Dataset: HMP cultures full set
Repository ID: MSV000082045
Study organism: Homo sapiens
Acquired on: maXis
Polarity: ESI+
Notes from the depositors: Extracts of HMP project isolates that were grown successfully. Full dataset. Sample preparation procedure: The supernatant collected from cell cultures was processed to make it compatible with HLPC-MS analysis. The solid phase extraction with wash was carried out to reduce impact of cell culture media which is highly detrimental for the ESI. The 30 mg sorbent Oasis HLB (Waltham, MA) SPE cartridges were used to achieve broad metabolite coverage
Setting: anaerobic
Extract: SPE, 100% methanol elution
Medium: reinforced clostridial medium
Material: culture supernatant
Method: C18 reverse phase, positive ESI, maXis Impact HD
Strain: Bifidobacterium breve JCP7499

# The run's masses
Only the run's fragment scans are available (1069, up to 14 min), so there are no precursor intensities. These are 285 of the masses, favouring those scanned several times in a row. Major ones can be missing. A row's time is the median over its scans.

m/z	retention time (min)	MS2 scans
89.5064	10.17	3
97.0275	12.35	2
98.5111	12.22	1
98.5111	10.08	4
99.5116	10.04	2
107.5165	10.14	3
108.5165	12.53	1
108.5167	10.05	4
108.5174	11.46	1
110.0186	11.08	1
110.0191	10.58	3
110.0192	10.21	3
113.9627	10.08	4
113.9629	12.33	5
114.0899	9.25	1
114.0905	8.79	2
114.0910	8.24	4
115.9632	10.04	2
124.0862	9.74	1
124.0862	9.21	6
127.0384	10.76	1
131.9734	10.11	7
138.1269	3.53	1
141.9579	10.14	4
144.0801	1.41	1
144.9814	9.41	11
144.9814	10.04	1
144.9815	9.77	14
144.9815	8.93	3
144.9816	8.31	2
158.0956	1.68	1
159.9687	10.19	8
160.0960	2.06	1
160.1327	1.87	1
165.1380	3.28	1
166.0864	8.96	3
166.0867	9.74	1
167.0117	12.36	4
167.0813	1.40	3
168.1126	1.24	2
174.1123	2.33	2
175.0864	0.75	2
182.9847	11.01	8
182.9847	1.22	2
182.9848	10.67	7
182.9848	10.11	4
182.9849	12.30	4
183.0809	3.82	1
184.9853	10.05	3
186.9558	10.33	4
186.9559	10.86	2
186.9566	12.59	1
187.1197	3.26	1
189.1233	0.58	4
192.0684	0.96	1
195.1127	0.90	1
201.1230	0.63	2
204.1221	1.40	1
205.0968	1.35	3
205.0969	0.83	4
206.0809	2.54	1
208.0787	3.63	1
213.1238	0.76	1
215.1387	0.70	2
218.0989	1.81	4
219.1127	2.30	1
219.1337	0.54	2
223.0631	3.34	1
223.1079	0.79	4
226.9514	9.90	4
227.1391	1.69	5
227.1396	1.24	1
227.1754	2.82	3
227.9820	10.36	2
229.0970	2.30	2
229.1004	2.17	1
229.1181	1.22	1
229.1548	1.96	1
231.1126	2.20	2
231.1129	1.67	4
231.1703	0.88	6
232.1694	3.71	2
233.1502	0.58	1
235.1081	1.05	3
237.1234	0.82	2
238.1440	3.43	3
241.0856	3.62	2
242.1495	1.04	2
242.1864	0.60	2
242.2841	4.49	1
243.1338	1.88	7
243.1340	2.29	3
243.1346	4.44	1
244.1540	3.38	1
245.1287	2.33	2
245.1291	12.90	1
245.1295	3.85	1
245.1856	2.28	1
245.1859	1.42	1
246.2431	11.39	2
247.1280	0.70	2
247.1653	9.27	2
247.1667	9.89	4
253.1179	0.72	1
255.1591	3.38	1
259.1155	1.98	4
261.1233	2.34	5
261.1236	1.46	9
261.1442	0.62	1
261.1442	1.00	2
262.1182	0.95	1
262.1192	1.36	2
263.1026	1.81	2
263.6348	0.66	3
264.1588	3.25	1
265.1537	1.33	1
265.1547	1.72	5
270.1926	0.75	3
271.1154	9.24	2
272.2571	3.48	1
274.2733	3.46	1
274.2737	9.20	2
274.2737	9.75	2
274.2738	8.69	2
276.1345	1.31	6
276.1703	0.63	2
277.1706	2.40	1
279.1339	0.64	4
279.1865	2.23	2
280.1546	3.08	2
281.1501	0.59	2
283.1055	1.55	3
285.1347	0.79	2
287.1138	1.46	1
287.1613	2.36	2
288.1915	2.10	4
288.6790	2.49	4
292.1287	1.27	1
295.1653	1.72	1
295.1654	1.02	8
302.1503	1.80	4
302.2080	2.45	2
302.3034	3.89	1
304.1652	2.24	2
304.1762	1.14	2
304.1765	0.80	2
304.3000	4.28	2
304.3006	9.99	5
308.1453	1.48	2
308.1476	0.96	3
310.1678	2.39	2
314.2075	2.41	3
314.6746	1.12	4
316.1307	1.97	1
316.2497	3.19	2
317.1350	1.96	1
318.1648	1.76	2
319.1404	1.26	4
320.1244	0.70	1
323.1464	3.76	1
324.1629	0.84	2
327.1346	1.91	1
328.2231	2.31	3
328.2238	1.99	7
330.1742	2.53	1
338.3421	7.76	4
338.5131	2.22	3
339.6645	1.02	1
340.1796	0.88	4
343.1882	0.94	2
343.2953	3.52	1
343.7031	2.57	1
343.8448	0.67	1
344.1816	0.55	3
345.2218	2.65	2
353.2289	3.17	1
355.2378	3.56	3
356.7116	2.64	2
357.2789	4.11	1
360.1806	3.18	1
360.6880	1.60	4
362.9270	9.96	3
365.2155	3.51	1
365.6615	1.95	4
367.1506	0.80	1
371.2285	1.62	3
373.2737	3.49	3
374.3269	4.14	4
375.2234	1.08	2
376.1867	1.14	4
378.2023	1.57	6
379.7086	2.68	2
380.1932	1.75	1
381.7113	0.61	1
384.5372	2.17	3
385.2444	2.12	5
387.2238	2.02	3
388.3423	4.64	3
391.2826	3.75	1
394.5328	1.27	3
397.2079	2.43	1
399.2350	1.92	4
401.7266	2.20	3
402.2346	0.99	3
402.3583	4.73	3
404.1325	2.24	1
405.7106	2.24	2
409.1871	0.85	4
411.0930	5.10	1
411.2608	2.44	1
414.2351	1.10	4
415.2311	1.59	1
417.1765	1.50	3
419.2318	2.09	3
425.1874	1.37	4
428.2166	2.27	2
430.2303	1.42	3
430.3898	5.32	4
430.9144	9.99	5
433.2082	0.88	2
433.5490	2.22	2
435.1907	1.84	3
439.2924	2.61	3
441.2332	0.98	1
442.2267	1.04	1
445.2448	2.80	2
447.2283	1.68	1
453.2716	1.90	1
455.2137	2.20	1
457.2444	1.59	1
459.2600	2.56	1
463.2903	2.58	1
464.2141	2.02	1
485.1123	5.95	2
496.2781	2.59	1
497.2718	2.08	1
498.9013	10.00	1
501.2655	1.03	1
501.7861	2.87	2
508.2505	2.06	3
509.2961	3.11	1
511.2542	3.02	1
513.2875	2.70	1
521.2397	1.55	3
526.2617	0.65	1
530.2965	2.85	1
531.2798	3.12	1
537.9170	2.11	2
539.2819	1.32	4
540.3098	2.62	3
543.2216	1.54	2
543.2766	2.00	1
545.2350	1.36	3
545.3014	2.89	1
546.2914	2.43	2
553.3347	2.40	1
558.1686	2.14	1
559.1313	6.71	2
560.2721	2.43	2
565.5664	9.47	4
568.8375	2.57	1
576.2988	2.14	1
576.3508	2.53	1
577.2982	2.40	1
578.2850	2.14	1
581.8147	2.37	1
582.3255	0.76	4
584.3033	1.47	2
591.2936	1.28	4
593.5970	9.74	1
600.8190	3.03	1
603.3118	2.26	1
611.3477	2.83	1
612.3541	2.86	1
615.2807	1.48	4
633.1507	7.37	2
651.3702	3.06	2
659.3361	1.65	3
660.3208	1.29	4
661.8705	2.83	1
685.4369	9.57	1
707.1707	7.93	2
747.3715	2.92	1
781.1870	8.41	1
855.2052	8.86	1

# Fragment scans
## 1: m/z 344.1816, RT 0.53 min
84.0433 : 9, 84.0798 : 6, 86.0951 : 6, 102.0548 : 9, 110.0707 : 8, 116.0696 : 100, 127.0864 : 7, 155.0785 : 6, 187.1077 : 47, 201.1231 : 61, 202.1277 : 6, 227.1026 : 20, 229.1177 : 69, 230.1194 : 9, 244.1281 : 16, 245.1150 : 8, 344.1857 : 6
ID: Tentatively Val-Glu-Pro, CC(C)C(N)C(=O)NC(CCC(=O)O)C(=O)N1CCCC1C(=O)O or a related isomer (C15H25N3O6, [M+H]+). (p = 0.62)

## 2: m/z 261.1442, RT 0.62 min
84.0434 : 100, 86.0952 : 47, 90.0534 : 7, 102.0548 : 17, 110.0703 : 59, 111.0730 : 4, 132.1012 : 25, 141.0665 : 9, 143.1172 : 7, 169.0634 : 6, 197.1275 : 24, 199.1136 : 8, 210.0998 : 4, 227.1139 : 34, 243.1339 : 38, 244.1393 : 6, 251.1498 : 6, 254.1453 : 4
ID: Mass differences fit CH2O2 + H2O to 197.1275, C5H7NO3 to 132.1012. Assigned ions: 86.0952 C5H12N+, 84.0434 C4H6NO+. Tentatively Glu-Leu, CC(C)CC(NC(=O)C(N)CCC(=O)O)C(=O)O or a related isomer (C11H20N2O5, [M+H]+). (p = 0.51). Class: Carboxylic acids and derivatives.
Structure candidates for C11H20N2O5 [M+H]+, most likely first:
Glu-Leu, CC(C)CC(NC(=O)C(N)CCC(=O)O)C(=O)O: 0.27
something else: 0.73

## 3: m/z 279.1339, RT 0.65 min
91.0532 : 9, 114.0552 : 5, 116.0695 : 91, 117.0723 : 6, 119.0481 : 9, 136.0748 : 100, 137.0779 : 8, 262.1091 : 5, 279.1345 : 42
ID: Putatively tyrosyl-proline (C14H18N2O4, [M+H]+): NC(Cc1ccc(O)cc1)C(=O)N1CCCC1C(=O)O

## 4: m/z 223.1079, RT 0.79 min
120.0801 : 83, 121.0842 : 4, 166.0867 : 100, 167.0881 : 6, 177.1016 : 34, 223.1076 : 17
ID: Fragment formulas: 177.1016 C10H13N2O+, 120.0801 C8H10N+. C11H14N2O3, seen as [M+H]+. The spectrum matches Glycyl-L-phenylalanine, NCC(=O)NC(Cc1ccccc1)C(=O)O (MSI level 2). Belongs to Organic acids and derivatives / Carboxylic acids and derivatives.

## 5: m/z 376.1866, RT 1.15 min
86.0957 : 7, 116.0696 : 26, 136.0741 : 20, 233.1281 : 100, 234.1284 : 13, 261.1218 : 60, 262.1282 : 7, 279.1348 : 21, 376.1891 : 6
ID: [M+H]+ of C19H25N3O5; probably Pro-Tyr-Pro, O=C(NC(Cc1ccc(O)cc1)C(=O)N1CCCC1C(=O)O)C1CCCN1 or a near isomer. (p = 0.73)

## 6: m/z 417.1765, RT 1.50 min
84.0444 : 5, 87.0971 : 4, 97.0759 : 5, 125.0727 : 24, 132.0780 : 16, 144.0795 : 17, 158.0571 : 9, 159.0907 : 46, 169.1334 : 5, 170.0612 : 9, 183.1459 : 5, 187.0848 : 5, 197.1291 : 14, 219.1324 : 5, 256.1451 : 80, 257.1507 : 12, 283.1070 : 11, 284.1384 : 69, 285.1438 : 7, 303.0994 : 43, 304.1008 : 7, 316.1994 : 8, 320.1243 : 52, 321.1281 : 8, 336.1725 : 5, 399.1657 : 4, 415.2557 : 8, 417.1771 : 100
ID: [M+H]+ of C20H24N4O6; probably O=C(O)CC(NC(=O)C(Cc1c[nH]c2ccccc12)NC(=O)C1CCCN1)C(=O)O or a near isomer. (p = 0.76)

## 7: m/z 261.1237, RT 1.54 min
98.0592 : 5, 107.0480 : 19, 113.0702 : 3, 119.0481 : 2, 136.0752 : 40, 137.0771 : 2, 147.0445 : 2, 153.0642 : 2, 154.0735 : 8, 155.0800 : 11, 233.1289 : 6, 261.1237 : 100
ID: Assigned product ions: 136.0752 C8H10NO+, 107.0480 C7H7O+. [M+H]+ of C14H16N2O3. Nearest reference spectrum cyclo(tyrosyl-prolyl), O=C1C(Cc2ccc(O)cc2)N=C(O)C2CCCN12; the fit is partial, so an isomer is as likely.

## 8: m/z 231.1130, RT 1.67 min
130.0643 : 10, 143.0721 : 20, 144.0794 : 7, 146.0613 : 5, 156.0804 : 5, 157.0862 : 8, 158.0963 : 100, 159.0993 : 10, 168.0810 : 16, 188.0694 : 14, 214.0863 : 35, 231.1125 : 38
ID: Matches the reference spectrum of Tetrahydroharman-3-carboxylic acid. Formula C13H14N2O2, ion [M+H]+, structure CC1NC(C(=O)O)Cc2c1[nH]c1ccccc21. A positional isomer or stereoisomer could give the same spectrum.

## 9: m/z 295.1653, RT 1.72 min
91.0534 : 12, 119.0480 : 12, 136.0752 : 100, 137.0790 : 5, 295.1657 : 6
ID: [M+H]+ of C15H22N2O4: H-Tyr-Leu-OH, CC(C)CC(NC(=O)C(N)Cc1ccc(O)cc1)C(=O)O, or an isomer much like it. (p = 0.95). Class: Carboxylic acids and derivatives.
Structure candidates for C15H22N2O4 [M+H]+, most likely first:
H-Tyr-Leu-OH, CC(C)CC(NC(=O)C(N)Cc1ccc(O)cc1)C(=O)O: 0.41
H-Tyr-Ile-OH, CCC(C)C(NC(=O)C(N)Cc1ccc(O)cc1)C(=O)O: 0.09
something else: 0.50

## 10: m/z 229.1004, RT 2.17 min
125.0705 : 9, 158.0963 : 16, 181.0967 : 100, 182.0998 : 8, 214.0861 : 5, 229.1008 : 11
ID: Mass differences fit CH4S to 181.0967. Fragments: 181.0967 C9H13N2O2+, 125.0705 C6H9N2O+. Tentatively cyclo(methionylpropyl), CSCCC1NC(=O)C2CCCN2C1=O or a related isomer (C10H16N2O2S, [M+H]+). (p = 0.64) Class: Carboxylic acids and derivatives.

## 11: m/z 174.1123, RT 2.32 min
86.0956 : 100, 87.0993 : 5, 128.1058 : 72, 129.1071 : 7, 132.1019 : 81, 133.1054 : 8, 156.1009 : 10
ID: Assigned product ions: 156.1009 C8H14NO2+, 132.1019 C6H14NO2+, 128.1058 C7H14NO+, 86.0956 C5H12N+. Level 2: N-acetyl-l-leucine | C8H15NO3 | [M+H]+ | CC(=O)NC(CC(C)C)C(=O)O Isomers are not excluded. Compound class: Organic acids and derivatives > Carboxylic acids and derivatives.

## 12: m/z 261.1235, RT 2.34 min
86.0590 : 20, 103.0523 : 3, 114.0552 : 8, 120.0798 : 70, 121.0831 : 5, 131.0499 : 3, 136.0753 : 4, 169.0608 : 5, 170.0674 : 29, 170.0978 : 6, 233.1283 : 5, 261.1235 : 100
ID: Level 3: C14H16N2O3 | [M+H]+ | cyclo(Phe-4-Hyp) or isomer | C1(=O)C(Cc2ccccc2)NC(=O)C2CC(O)CN12

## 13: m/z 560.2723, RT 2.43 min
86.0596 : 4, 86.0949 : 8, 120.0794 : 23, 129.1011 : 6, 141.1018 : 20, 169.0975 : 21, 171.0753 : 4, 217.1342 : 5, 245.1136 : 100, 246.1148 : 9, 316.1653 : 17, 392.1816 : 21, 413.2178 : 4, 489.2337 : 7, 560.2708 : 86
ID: Peaks explained: 141.1018 C7H13N2O+, 129.1011 C6H13N2O+, 120.0794 C8H10N+, 86.0596 C4H8NO+. [M+H]+ of C27H37N5O8; probably CC(N)C(=O)N1CCCC1C(=O)NC(Cc1ccccc1)C(=O)N1CCCC1C(=O)NC(CCC(=O)O)C(=O)O or a near isomer. (p = 0.75)

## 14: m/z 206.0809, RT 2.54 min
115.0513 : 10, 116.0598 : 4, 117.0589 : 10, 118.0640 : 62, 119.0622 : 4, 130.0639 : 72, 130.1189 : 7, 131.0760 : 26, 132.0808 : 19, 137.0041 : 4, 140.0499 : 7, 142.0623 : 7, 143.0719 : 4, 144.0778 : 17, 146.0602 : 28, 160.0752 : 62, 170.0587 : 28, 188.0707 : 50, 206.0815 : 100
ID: Peaks explained: 170.0587 C11H8NO+, 160.0752 C10H10NO+, 130.0639 C9H8N+, 118.0640 C8H8N+. Neutral formula C11H11NO3 ([M+H]+); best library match Indolelactic acid, SMILES O=C(O)C(O)Cc1c[nH]c2ccccc12. Belongs to Organoheterocyclic compounds / Indoles and derivatives.

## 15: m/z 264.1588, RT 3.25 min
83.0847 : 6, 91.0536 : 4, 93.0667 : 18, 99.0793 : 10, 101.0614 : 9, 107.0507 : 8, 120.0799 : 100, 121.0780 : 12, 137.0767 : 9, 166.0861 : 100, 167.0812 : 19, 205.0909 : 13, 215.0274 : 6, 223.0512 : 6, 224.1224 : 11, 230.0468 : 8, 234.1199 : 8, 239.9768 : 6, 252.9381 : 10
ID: Tentatively Phe-C6:0, CCCCCC(=O)NC(Cc1ccccc1)C(=O)O or a related isomer (C15H21NO3, [M+H]+). This scan alone may not settle the call. (p = 0.70).
Structure candidates for C15H21NO3 [M+H]+, most likely first:
Phe-C6:0, CCCCCC(=O)NC(Cc1ccccc1)C(=O)O: 0.19
2-(4-methylpentanoylamino)-3-phenylpropanoic acid, CC(C)CCC(=O)NC(Cc1ccccc1)C(=O)O: 0.12
something else: 0.69

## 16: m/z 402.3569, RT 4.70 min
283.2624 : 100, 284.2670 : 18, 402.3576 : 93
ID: [M]+ of C23H48NO4; probably 2-hexadecanoyloxyethyl-bis(2-hydroxyethyl)-methylazanium, CCCCCCCCCCCCCCCC(=O)OCC[N+](C)(CCO)CCO or a near isomer. (p = 0.70)

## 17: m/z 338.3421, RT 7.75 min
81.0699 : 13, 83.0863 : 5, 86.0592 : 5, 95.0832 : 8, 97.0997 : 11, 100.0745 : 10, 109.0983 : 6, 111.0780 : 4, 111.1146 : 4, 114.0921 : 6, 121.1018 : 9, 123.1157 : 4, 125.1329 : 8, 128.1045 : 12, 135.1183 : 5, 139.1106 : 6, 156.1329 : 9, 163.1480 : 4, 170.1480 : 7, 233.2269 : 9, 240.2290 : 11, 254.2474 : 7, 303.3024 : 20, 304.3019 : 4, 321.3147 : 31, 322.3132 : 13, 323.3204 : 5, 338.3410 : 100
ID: Mass differences fit NH3 to 321.3147. Likely the lipid FA 22:1 amide (C22H43NO, [M+H]+).

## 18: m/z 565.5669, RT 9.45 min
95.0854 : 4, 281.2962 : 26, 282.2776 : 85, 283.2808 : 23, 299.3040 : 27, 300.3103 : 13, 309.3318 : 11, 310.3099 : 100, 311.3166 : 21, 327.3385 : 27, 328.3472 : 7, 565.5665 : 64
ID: [M+H]+ of C36H72N2O2; probably N-[2-(hexadecanoylamino)ethyl]octadecanamide, CCCCCCCCCCCCCCCCCC(=O)NCCNC(=O)CCCCCCCCCCCCCCC or a near isomer. (p = 0.74) Class: Fatty Acyls. This scan alone may not settle the call.

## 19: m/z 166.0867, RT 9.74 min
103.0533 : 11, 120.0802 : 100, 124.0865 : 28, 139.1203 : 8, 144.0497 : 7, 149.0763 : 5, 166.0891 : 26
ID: Mass differences fit CH2O2 to 120.0802. Assigned ions: 120.0802 C8H10N+, 103.0533 C8H7+. Likely Phenylalanine, NC(Cc1ccccc1)C(=O)O (C9H11NO2, [M+H]+). (p = 0.74). Class: Carboxylic acids and derivatives.
Structure candidates for C9H11NO2 [M+H]+, most likely first:
Phenylalanine, NC(Cc1ccccc1)C(=O)O: 0.74
something else: 0.26

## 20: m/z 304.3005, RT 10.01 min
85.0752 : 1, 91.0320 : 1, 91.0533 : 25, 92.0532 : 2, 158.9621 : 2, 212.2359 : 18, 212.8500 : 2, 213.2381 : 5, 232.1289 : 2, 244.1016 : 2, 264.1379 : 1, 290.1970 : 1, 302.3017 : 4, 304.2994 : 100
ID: [M]+ of C21H38N; probably Benzododecinium, CCCCCCCCCCCC[N+](C)(C)Cc1ccccc1 or a near isomer. (p = 0.90) Class: Benzene and substituted derivatives. This scan alone may not settle the call.

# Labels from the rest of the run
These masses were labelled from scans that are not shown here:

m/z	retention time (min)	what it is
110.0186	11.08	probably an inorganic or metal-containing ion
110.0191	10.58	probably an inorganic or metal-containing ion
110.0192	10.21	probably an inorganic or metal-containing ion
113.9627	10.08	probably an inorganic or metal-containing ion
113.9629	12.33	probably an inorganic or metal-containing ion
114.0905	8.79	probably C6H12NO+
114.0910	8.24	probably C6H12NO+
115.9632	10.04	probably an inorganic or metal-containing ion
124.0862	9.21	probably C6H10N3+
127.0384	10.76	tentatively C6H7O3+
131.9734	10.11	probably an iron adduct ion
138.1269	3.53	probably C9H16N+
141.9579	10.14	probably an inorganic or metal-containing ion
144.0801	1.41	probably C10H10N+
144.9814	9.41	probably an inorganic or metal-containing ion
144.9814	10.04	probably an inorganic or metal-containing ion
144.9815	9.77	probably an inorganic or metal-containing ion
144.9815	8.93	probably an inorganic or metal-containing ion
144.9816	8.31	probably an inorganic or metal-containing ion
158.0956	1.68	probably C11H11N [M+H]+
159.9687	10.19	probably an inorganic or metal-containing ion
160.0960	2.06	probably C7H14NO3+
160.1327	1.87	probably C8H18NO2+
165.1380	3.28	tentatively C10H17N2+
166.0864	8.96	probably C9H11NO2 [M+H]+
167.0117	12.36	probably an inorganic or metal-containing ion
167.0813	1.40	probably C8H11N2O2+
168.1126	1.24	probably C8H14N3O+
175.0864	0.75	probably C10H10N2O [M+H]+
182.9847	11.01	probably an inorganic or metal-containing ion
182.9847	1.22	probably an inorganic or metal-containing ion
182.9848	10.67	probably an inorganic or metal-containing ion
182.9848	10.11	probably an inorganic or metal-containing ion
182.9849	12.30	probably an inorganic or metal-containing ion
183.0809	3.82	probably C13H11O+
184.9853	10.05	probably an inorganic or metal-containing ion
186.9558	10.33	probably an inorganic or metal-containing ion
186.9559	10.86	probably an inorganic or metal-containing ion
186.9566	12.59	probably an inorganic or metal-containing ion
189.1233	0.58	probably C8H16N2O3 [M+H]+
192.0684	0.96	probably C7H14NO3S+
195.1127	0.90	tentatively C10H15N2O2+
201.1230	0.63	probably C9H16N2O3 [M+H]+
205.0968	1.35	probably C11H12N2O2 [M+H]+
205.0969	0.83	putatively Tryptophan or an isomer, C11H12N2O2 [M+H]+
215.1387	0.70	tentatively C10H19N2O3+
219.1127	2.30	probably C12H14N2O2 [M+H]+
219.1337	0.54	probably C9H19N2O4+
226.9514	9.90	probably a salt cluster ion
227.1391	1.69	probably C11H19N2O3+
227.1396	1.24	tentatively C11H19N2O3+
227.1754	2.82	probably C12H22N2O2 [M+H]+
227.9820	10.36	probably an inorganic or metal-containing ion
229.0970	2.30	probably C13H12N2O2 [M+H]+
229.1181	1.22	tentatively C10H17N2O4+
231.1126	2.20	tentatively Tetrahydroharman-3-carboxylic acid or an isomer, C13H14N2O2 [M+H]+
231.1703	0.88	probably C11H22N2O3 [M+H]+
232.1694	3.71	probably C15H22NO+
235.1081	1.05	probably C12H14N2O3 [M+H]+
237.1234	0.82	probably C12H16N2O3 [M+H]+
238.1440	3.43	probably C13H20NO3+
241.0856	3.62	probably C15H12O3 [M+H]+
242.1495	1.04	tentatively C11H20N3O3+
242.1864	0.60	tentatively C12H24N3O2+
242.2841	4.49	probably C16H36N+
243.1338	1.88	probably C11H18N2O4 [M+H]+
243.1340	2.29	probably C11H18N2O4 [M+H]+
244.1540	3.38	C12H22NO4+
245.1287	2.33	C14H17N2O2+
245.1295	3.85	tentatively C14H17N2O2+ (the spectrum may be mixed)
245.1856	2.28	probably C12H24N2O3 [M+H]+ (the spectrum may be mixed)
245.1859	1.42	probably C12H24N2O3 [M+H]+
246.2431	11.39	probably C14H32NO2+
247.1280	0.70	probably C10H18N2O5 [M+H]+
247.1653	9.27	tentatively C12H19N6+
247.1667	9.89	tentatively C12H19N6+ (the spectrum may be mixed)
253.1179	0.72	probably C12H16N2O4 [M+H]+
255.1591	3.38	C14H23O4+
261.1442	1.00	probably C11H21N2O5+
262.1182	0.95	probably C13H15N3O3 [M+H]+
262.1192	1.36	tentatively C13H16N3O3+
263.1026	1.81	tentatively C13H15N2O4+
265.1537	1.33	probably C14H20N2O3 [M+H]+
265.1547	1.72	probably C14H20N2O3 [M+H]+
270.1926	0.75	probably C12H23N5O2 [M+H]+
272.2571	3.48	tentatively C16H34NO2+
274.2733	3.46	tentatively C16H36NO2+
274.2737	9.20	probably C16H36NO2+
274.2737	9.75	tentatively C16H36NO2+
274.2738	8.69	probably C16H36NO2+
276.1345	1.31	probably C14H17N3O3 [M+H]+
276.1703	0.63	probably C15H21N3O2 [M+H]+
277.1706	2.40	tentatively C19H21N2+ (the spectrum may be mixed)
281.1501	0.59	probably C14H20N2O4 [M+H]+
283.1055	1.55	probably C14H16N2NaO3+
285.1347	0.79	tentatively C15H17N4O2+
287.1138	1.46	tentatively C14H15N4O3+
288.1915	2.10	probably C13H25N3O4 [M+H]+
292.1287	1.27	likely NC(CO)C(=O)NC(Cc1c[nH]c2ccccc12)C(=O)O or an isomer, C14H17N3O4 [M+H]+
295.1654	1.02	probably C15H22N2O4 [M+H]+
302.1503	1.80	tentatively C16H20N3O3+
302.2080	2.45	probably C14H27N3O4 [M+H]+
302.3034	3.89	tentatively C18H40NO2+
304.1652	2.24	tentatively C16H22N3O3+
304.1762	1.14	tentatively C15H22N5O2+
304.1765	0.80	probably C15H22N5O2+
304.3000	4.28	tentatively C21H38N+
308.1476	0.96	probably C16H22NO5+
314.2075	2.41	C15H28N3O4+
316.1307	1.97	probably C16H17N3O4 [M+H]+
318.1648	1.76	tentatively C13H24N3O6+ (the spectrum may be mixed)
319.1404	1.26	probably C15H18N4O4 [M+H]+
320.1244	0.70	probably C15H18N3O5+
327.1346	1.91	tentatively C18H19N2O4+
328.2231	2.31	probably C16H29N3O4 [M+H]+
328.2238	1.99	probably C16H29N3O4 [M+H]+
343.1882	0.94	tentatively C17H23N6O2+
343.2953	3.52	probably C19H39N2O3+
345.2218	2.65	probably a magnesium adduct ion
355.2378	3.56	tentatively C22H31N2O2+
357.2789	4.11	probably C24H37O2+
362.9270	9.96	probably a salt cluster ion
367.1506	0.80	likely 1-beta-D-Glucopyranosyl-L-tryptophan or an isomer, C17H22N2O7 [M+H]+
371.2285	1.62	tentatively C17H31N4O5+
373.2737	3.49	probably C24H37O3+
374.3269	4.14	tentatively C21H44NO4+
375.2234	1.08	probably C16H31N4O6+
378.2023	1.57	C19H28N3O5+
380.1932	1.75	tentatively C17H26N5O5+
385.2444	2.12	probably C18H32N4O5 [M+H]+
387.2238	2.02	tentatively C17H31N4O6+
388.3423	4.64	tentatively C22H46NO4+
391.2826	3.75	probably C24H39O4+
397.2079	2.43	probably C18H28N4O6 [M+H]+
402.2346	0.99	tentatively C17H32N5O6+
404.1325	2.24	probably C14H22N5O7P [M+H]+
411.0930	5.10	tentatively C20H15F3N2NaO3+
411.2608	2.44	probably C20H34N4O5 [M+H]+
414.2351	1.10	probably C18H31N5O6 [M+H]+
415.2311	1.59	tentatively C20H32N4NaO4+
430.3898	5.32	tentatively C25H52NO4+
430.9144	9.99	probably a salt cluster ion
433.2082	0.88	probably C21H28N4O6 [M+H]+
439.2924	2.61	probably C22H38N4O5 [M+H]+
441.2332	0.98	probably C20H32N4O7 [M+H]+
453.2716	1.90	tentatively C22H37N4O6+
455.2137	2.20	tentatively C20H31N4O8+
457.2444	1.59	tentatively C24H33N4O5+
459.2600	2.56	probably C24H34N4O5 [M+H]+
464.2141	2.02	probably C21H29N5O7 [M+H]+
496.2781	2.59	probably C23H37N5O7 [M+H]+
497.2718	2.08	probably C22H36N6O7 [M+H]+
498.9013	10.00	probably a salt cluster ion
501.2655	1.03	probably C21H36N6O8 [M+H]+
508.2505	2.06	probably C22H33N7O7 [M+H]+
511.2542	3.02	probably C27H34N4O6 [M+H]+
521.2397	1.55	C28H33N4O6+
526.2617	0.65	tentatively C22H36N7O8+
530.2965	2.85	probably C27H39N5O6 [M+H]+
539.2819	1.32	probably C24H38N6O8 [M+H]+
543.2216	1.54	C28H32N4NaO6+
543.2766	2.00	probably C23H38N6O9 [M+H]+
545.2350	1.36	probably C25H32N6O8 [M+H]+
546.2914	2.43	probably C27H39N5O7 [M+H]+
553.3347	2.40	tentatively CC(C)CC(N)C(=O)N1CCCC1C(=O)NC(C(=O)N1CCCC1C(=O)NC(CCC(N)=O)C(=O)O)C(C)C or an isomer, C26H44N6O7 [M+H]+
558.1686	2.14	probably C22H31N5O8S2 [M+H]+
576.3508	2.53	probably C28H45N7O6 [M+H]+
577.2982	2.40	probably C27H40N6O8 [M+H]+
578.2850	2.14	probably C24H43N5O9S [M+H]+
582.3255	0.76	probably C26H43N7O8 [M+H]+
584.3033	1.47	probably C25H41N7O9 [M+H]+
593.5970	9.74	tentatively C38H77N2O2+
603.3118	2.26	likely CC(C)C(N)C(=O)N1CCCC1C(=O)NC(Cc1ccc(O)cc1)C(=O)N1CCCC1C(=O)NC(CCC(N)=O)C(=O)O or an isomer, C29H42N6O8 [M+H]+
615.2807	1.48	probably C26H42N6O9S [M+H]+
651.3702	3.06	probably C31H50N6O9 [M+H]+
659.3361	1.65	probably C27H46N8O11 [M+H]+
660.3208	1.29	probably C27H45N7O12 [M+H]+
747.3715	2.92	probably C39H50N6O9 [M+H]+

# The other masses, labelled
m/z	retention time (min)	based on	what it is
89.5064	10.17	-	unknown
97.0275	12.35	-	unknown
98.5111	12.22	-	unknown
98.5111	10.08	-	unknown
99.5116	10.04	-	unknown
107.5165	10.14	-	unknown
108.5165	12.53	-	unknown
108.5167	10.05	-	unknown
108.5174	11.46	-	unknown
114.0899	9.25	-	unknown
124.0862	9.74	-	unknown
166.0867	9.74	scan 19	likely Phenylalanine, C9H11NO2 [M+H]+
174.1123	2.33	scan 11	putatively N-acetyl-l-leucine or an isomer, C8H15NO3 [M+H]+
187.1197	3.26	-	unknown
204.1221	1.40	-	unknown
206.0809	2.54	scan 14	putatively Indolelactic acid, C11H11NO3 [M+H]+
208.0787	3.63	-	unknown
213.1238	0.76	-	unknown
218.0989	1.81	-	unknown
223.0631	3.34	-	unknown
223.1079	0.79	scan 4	putatively Glycyl-L-phenylalanine, C11H14N2O3 [M+H]+
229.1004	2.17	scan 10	tentatively cyclo(methionylpropyl) or an isomer, C10H16N2O2S [M+H]+
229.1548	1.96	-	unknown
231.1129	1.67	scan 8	putatively Tetrahydroharman-3-carboxylic acid, C13H14N2O2 [M+H]+
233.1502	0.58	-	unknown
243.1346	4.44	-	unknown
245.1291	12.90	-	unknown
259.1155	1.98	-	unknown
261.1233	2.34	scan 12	tentatively cyclo(Phe-4-Hyp) or an isomer, C14H16N2O3 [M+H]+
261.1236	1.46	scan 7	tentatively cyclo(tyrosyl-prolyl) or an isomer, C14H16N2O3 [M+H]+
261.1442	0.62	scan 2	tentatively Glu-Leu or an isomer, C11H20N2O5 [M+H]+
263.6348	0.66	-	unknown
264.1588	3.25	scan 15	tentatively Phe-C6:0 or an isomer, C15H21NO3 [M+H]+
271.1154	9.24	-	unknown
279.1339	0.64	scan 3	putatively tyrosyl-proline, C14H18N2O4 [M+H]+
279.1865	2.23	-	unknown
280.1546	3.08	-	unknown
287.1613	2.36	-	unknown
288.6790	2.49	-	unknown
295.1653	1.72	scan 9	H-Tyr-Leu-OH or an isomer, C15H22N2O4 [M+H]+
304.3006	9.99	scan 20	likely Benzododecinium or an isomer, C21H38N [M]+, usually a lab contaminant
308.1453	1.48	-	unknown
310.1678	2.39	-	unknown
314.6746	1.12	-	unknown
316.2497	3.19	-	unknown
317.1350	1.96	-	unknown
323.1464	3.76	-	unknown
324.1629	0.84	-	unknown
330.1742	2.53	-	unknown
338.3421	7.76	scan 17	likely FA 22:1 amide, C22H43NO [M+H]+, usually a lab contaminant
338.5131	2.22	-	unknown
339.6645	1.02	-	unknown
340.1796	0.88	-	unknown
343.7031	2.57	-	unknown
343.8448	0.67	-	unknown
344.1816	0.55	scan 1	tentatively Val-Glu-Pro or an isomer, C15H25N3O6 [M+H]+
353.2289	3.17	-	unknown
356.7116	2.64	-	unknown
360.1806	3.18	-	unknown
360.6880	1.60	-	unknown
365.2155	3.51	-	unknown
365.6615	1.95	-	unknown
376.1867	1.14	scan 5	likely Pro-Tyr-Pro or an isomer, C19H25N3O5 [M+H]+
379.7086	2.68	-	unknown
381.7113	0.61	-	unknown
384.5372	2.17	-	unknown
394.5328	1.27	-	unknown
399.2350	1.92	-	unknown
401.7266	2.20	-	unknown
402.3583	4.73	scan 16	likely 2-hexadecanoyloxyethyl-bis(2-hydroxyethyl)-methylazanium or an isomer, C23H48NO4 [M]+, usually a lab contaminant
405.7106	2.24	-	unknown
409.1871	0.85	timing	probably [2M+H]+ of the molecule that gives 205.0969 (putatively Tryptophan or an isomer)
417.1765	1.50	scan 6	likely O=C(O)CC(NC(=O)C(Cc1c[nH]c2ccccc12)NC(=O)C1CCCN1)C(=O)O or an isomer, C20H24N4O6 [M+H]+
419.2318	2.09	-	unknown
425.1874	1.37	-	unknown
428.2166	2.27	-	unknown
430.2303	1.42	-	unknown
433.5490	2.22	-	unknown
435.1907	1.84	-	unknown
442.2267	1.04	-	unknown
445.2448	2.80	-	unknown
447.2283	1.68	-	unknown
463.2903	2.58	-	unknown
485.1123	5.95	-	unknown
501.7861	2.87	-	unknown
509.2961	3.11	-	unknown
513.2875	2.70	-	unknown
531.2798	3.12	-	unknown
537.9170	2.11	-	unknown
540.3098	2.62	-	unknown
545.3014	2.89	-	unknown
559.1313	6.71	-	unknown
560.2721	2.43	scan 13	likely CC(N)C(=O)N1CCCC1C(=O)NC(Cc1ccccc1)C(=O)N1CCCC1C(=O)NC(CCC(=O)O)C(=O)O or an isomer, C27H37N5O8 [M+H]+
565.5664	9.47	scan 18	likely N-[2-(hexadecanoylamino)ethyl]octadecanamide or an isomer, C36H72N2O2 [M+H]+, usually a lab contaminant
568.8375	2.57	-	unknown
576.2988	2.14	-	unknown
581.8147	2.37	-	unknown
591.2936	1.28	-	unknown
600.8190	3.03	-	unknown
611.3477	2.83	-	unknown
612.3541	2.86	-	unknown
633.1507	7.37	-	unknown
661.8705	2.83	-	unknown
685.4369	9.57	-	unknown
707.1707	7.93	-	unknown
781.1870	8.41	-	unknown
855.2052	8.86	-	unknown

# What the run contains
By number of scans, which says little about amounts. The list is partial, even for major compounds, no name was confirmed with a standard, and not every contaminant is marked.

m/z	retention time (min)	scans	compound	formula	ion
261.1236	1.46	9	tentatively cyclo(tyrosyl-prolyl) or an isomer	C14H16N2O3	[M+H]+
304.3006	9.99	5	likely Benzododecinium or an isomer, usually a lab contaminant	C21H38N	[M]+
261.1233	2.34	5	tentatively cyclo(Phe-4-Hyp) or an isomer	C14H16N2O3	[M+H]+
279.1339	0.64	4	putatively tyrosyl-proline	C14H18N2O4	[M+H]+
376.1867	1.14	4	likely Pro-Tyr-Pro or an isomer	C19H25N3O5	[M+H]+
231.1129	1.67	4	putatively Tetrahydroharman-3-carboxylic acid	C13H14N2O2	[M+H]+
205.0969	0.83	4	putatively Tryptophan or an isomer	C11H12N2O2	[M+H]+
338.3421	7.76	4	likely FA 22:1 amide, usually a lab contaminant	C22H43NO	[M+H]+
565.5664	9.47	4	likely N-[2-(hexadecanoylamino)ethyl]octadecanamide or an isomer, usually a lab contaminant	C36H72N2O2	[M+H]+
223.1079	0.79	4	putatively Glycyl-L-phenylalanine	C11H14N2O3	[M+H]+
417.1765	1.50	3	likely O=C(O)CC(NC(=O)C(Cc1c[nH]c2ccccc12)NC(=O)C1CCCN1)C(=O)O or an isomer	C20H24N4O6	[M+H]+
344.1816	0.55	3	tentatively Val-Glu-Pro or an isomer	C15H25N3O6	[M+H]+
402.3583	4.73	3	likely 2-hexadecanoyloxyethyl-bis(2-hydroxyethyl)-methylazanium or an isomer, usually a lab contaminant	C23H48NO4	[M]+
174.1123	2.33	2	putatively N-acetyl-l-leucine or an isomer	C8H15NO3	[M+H]+
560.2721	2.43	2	likely CC(N)C(=O)N1CCCC1C(=O)NC(Cc1ccccc1)C(=O)N1CCCC1C(=O)NC(CCC(=O)O)C(=O)O or an isomer	C27H37N5O8	[M+H]+
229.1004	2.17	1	tentatively cyclo(methionylpropyl) or an isomer	C10H16N2O2S	[M+H]+
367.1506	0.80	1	likely 1-beta-D-Glucopyranosyl-L-tryptophan or an isomer	C17H22N2O7	[M+H]+
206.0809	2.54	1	putatively Indolelactic acid	C11H11NO3	[M+H]+
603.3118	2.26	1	likely CC(C)C(N)C(=O)N1CCCC1C(=O)NC(Cc1ccc(O)cc1)C(=O)N1CCCC1C(=O)NC(CCC(N)=O)C(=O)O or an isomer	C29H42N6O8	[M+H]+
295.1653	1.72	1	H-Tyr-Leu-OH or an isomer	C15H22N2O4	[M+H]+
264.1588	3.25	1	tentatively Phe-C6:0 or an isomer	C15H21NO3	[M+H]+
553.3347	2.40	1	tentatively CC(C)CC(N)C(=O)N1CCCC1C(=O)NC(C(=O)N1CCCC1C(=O)NC(CCC(N)=O)C(=O)O)C(C)C or an isomer	C26H44N6O7	[M+H]+
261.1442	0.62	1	tentatively Glu-Leu or an isomer	C11H20N2O5	[M+H]+
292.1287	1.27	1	likely NC(CO)C(=O)NC(Cc1c[nH]c2ccccc12)C(=O)O or an isomer	C14H17N3O4	[M+H]+
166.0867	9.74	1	likely Phenylalanine	C9H11NO2	[M+H]+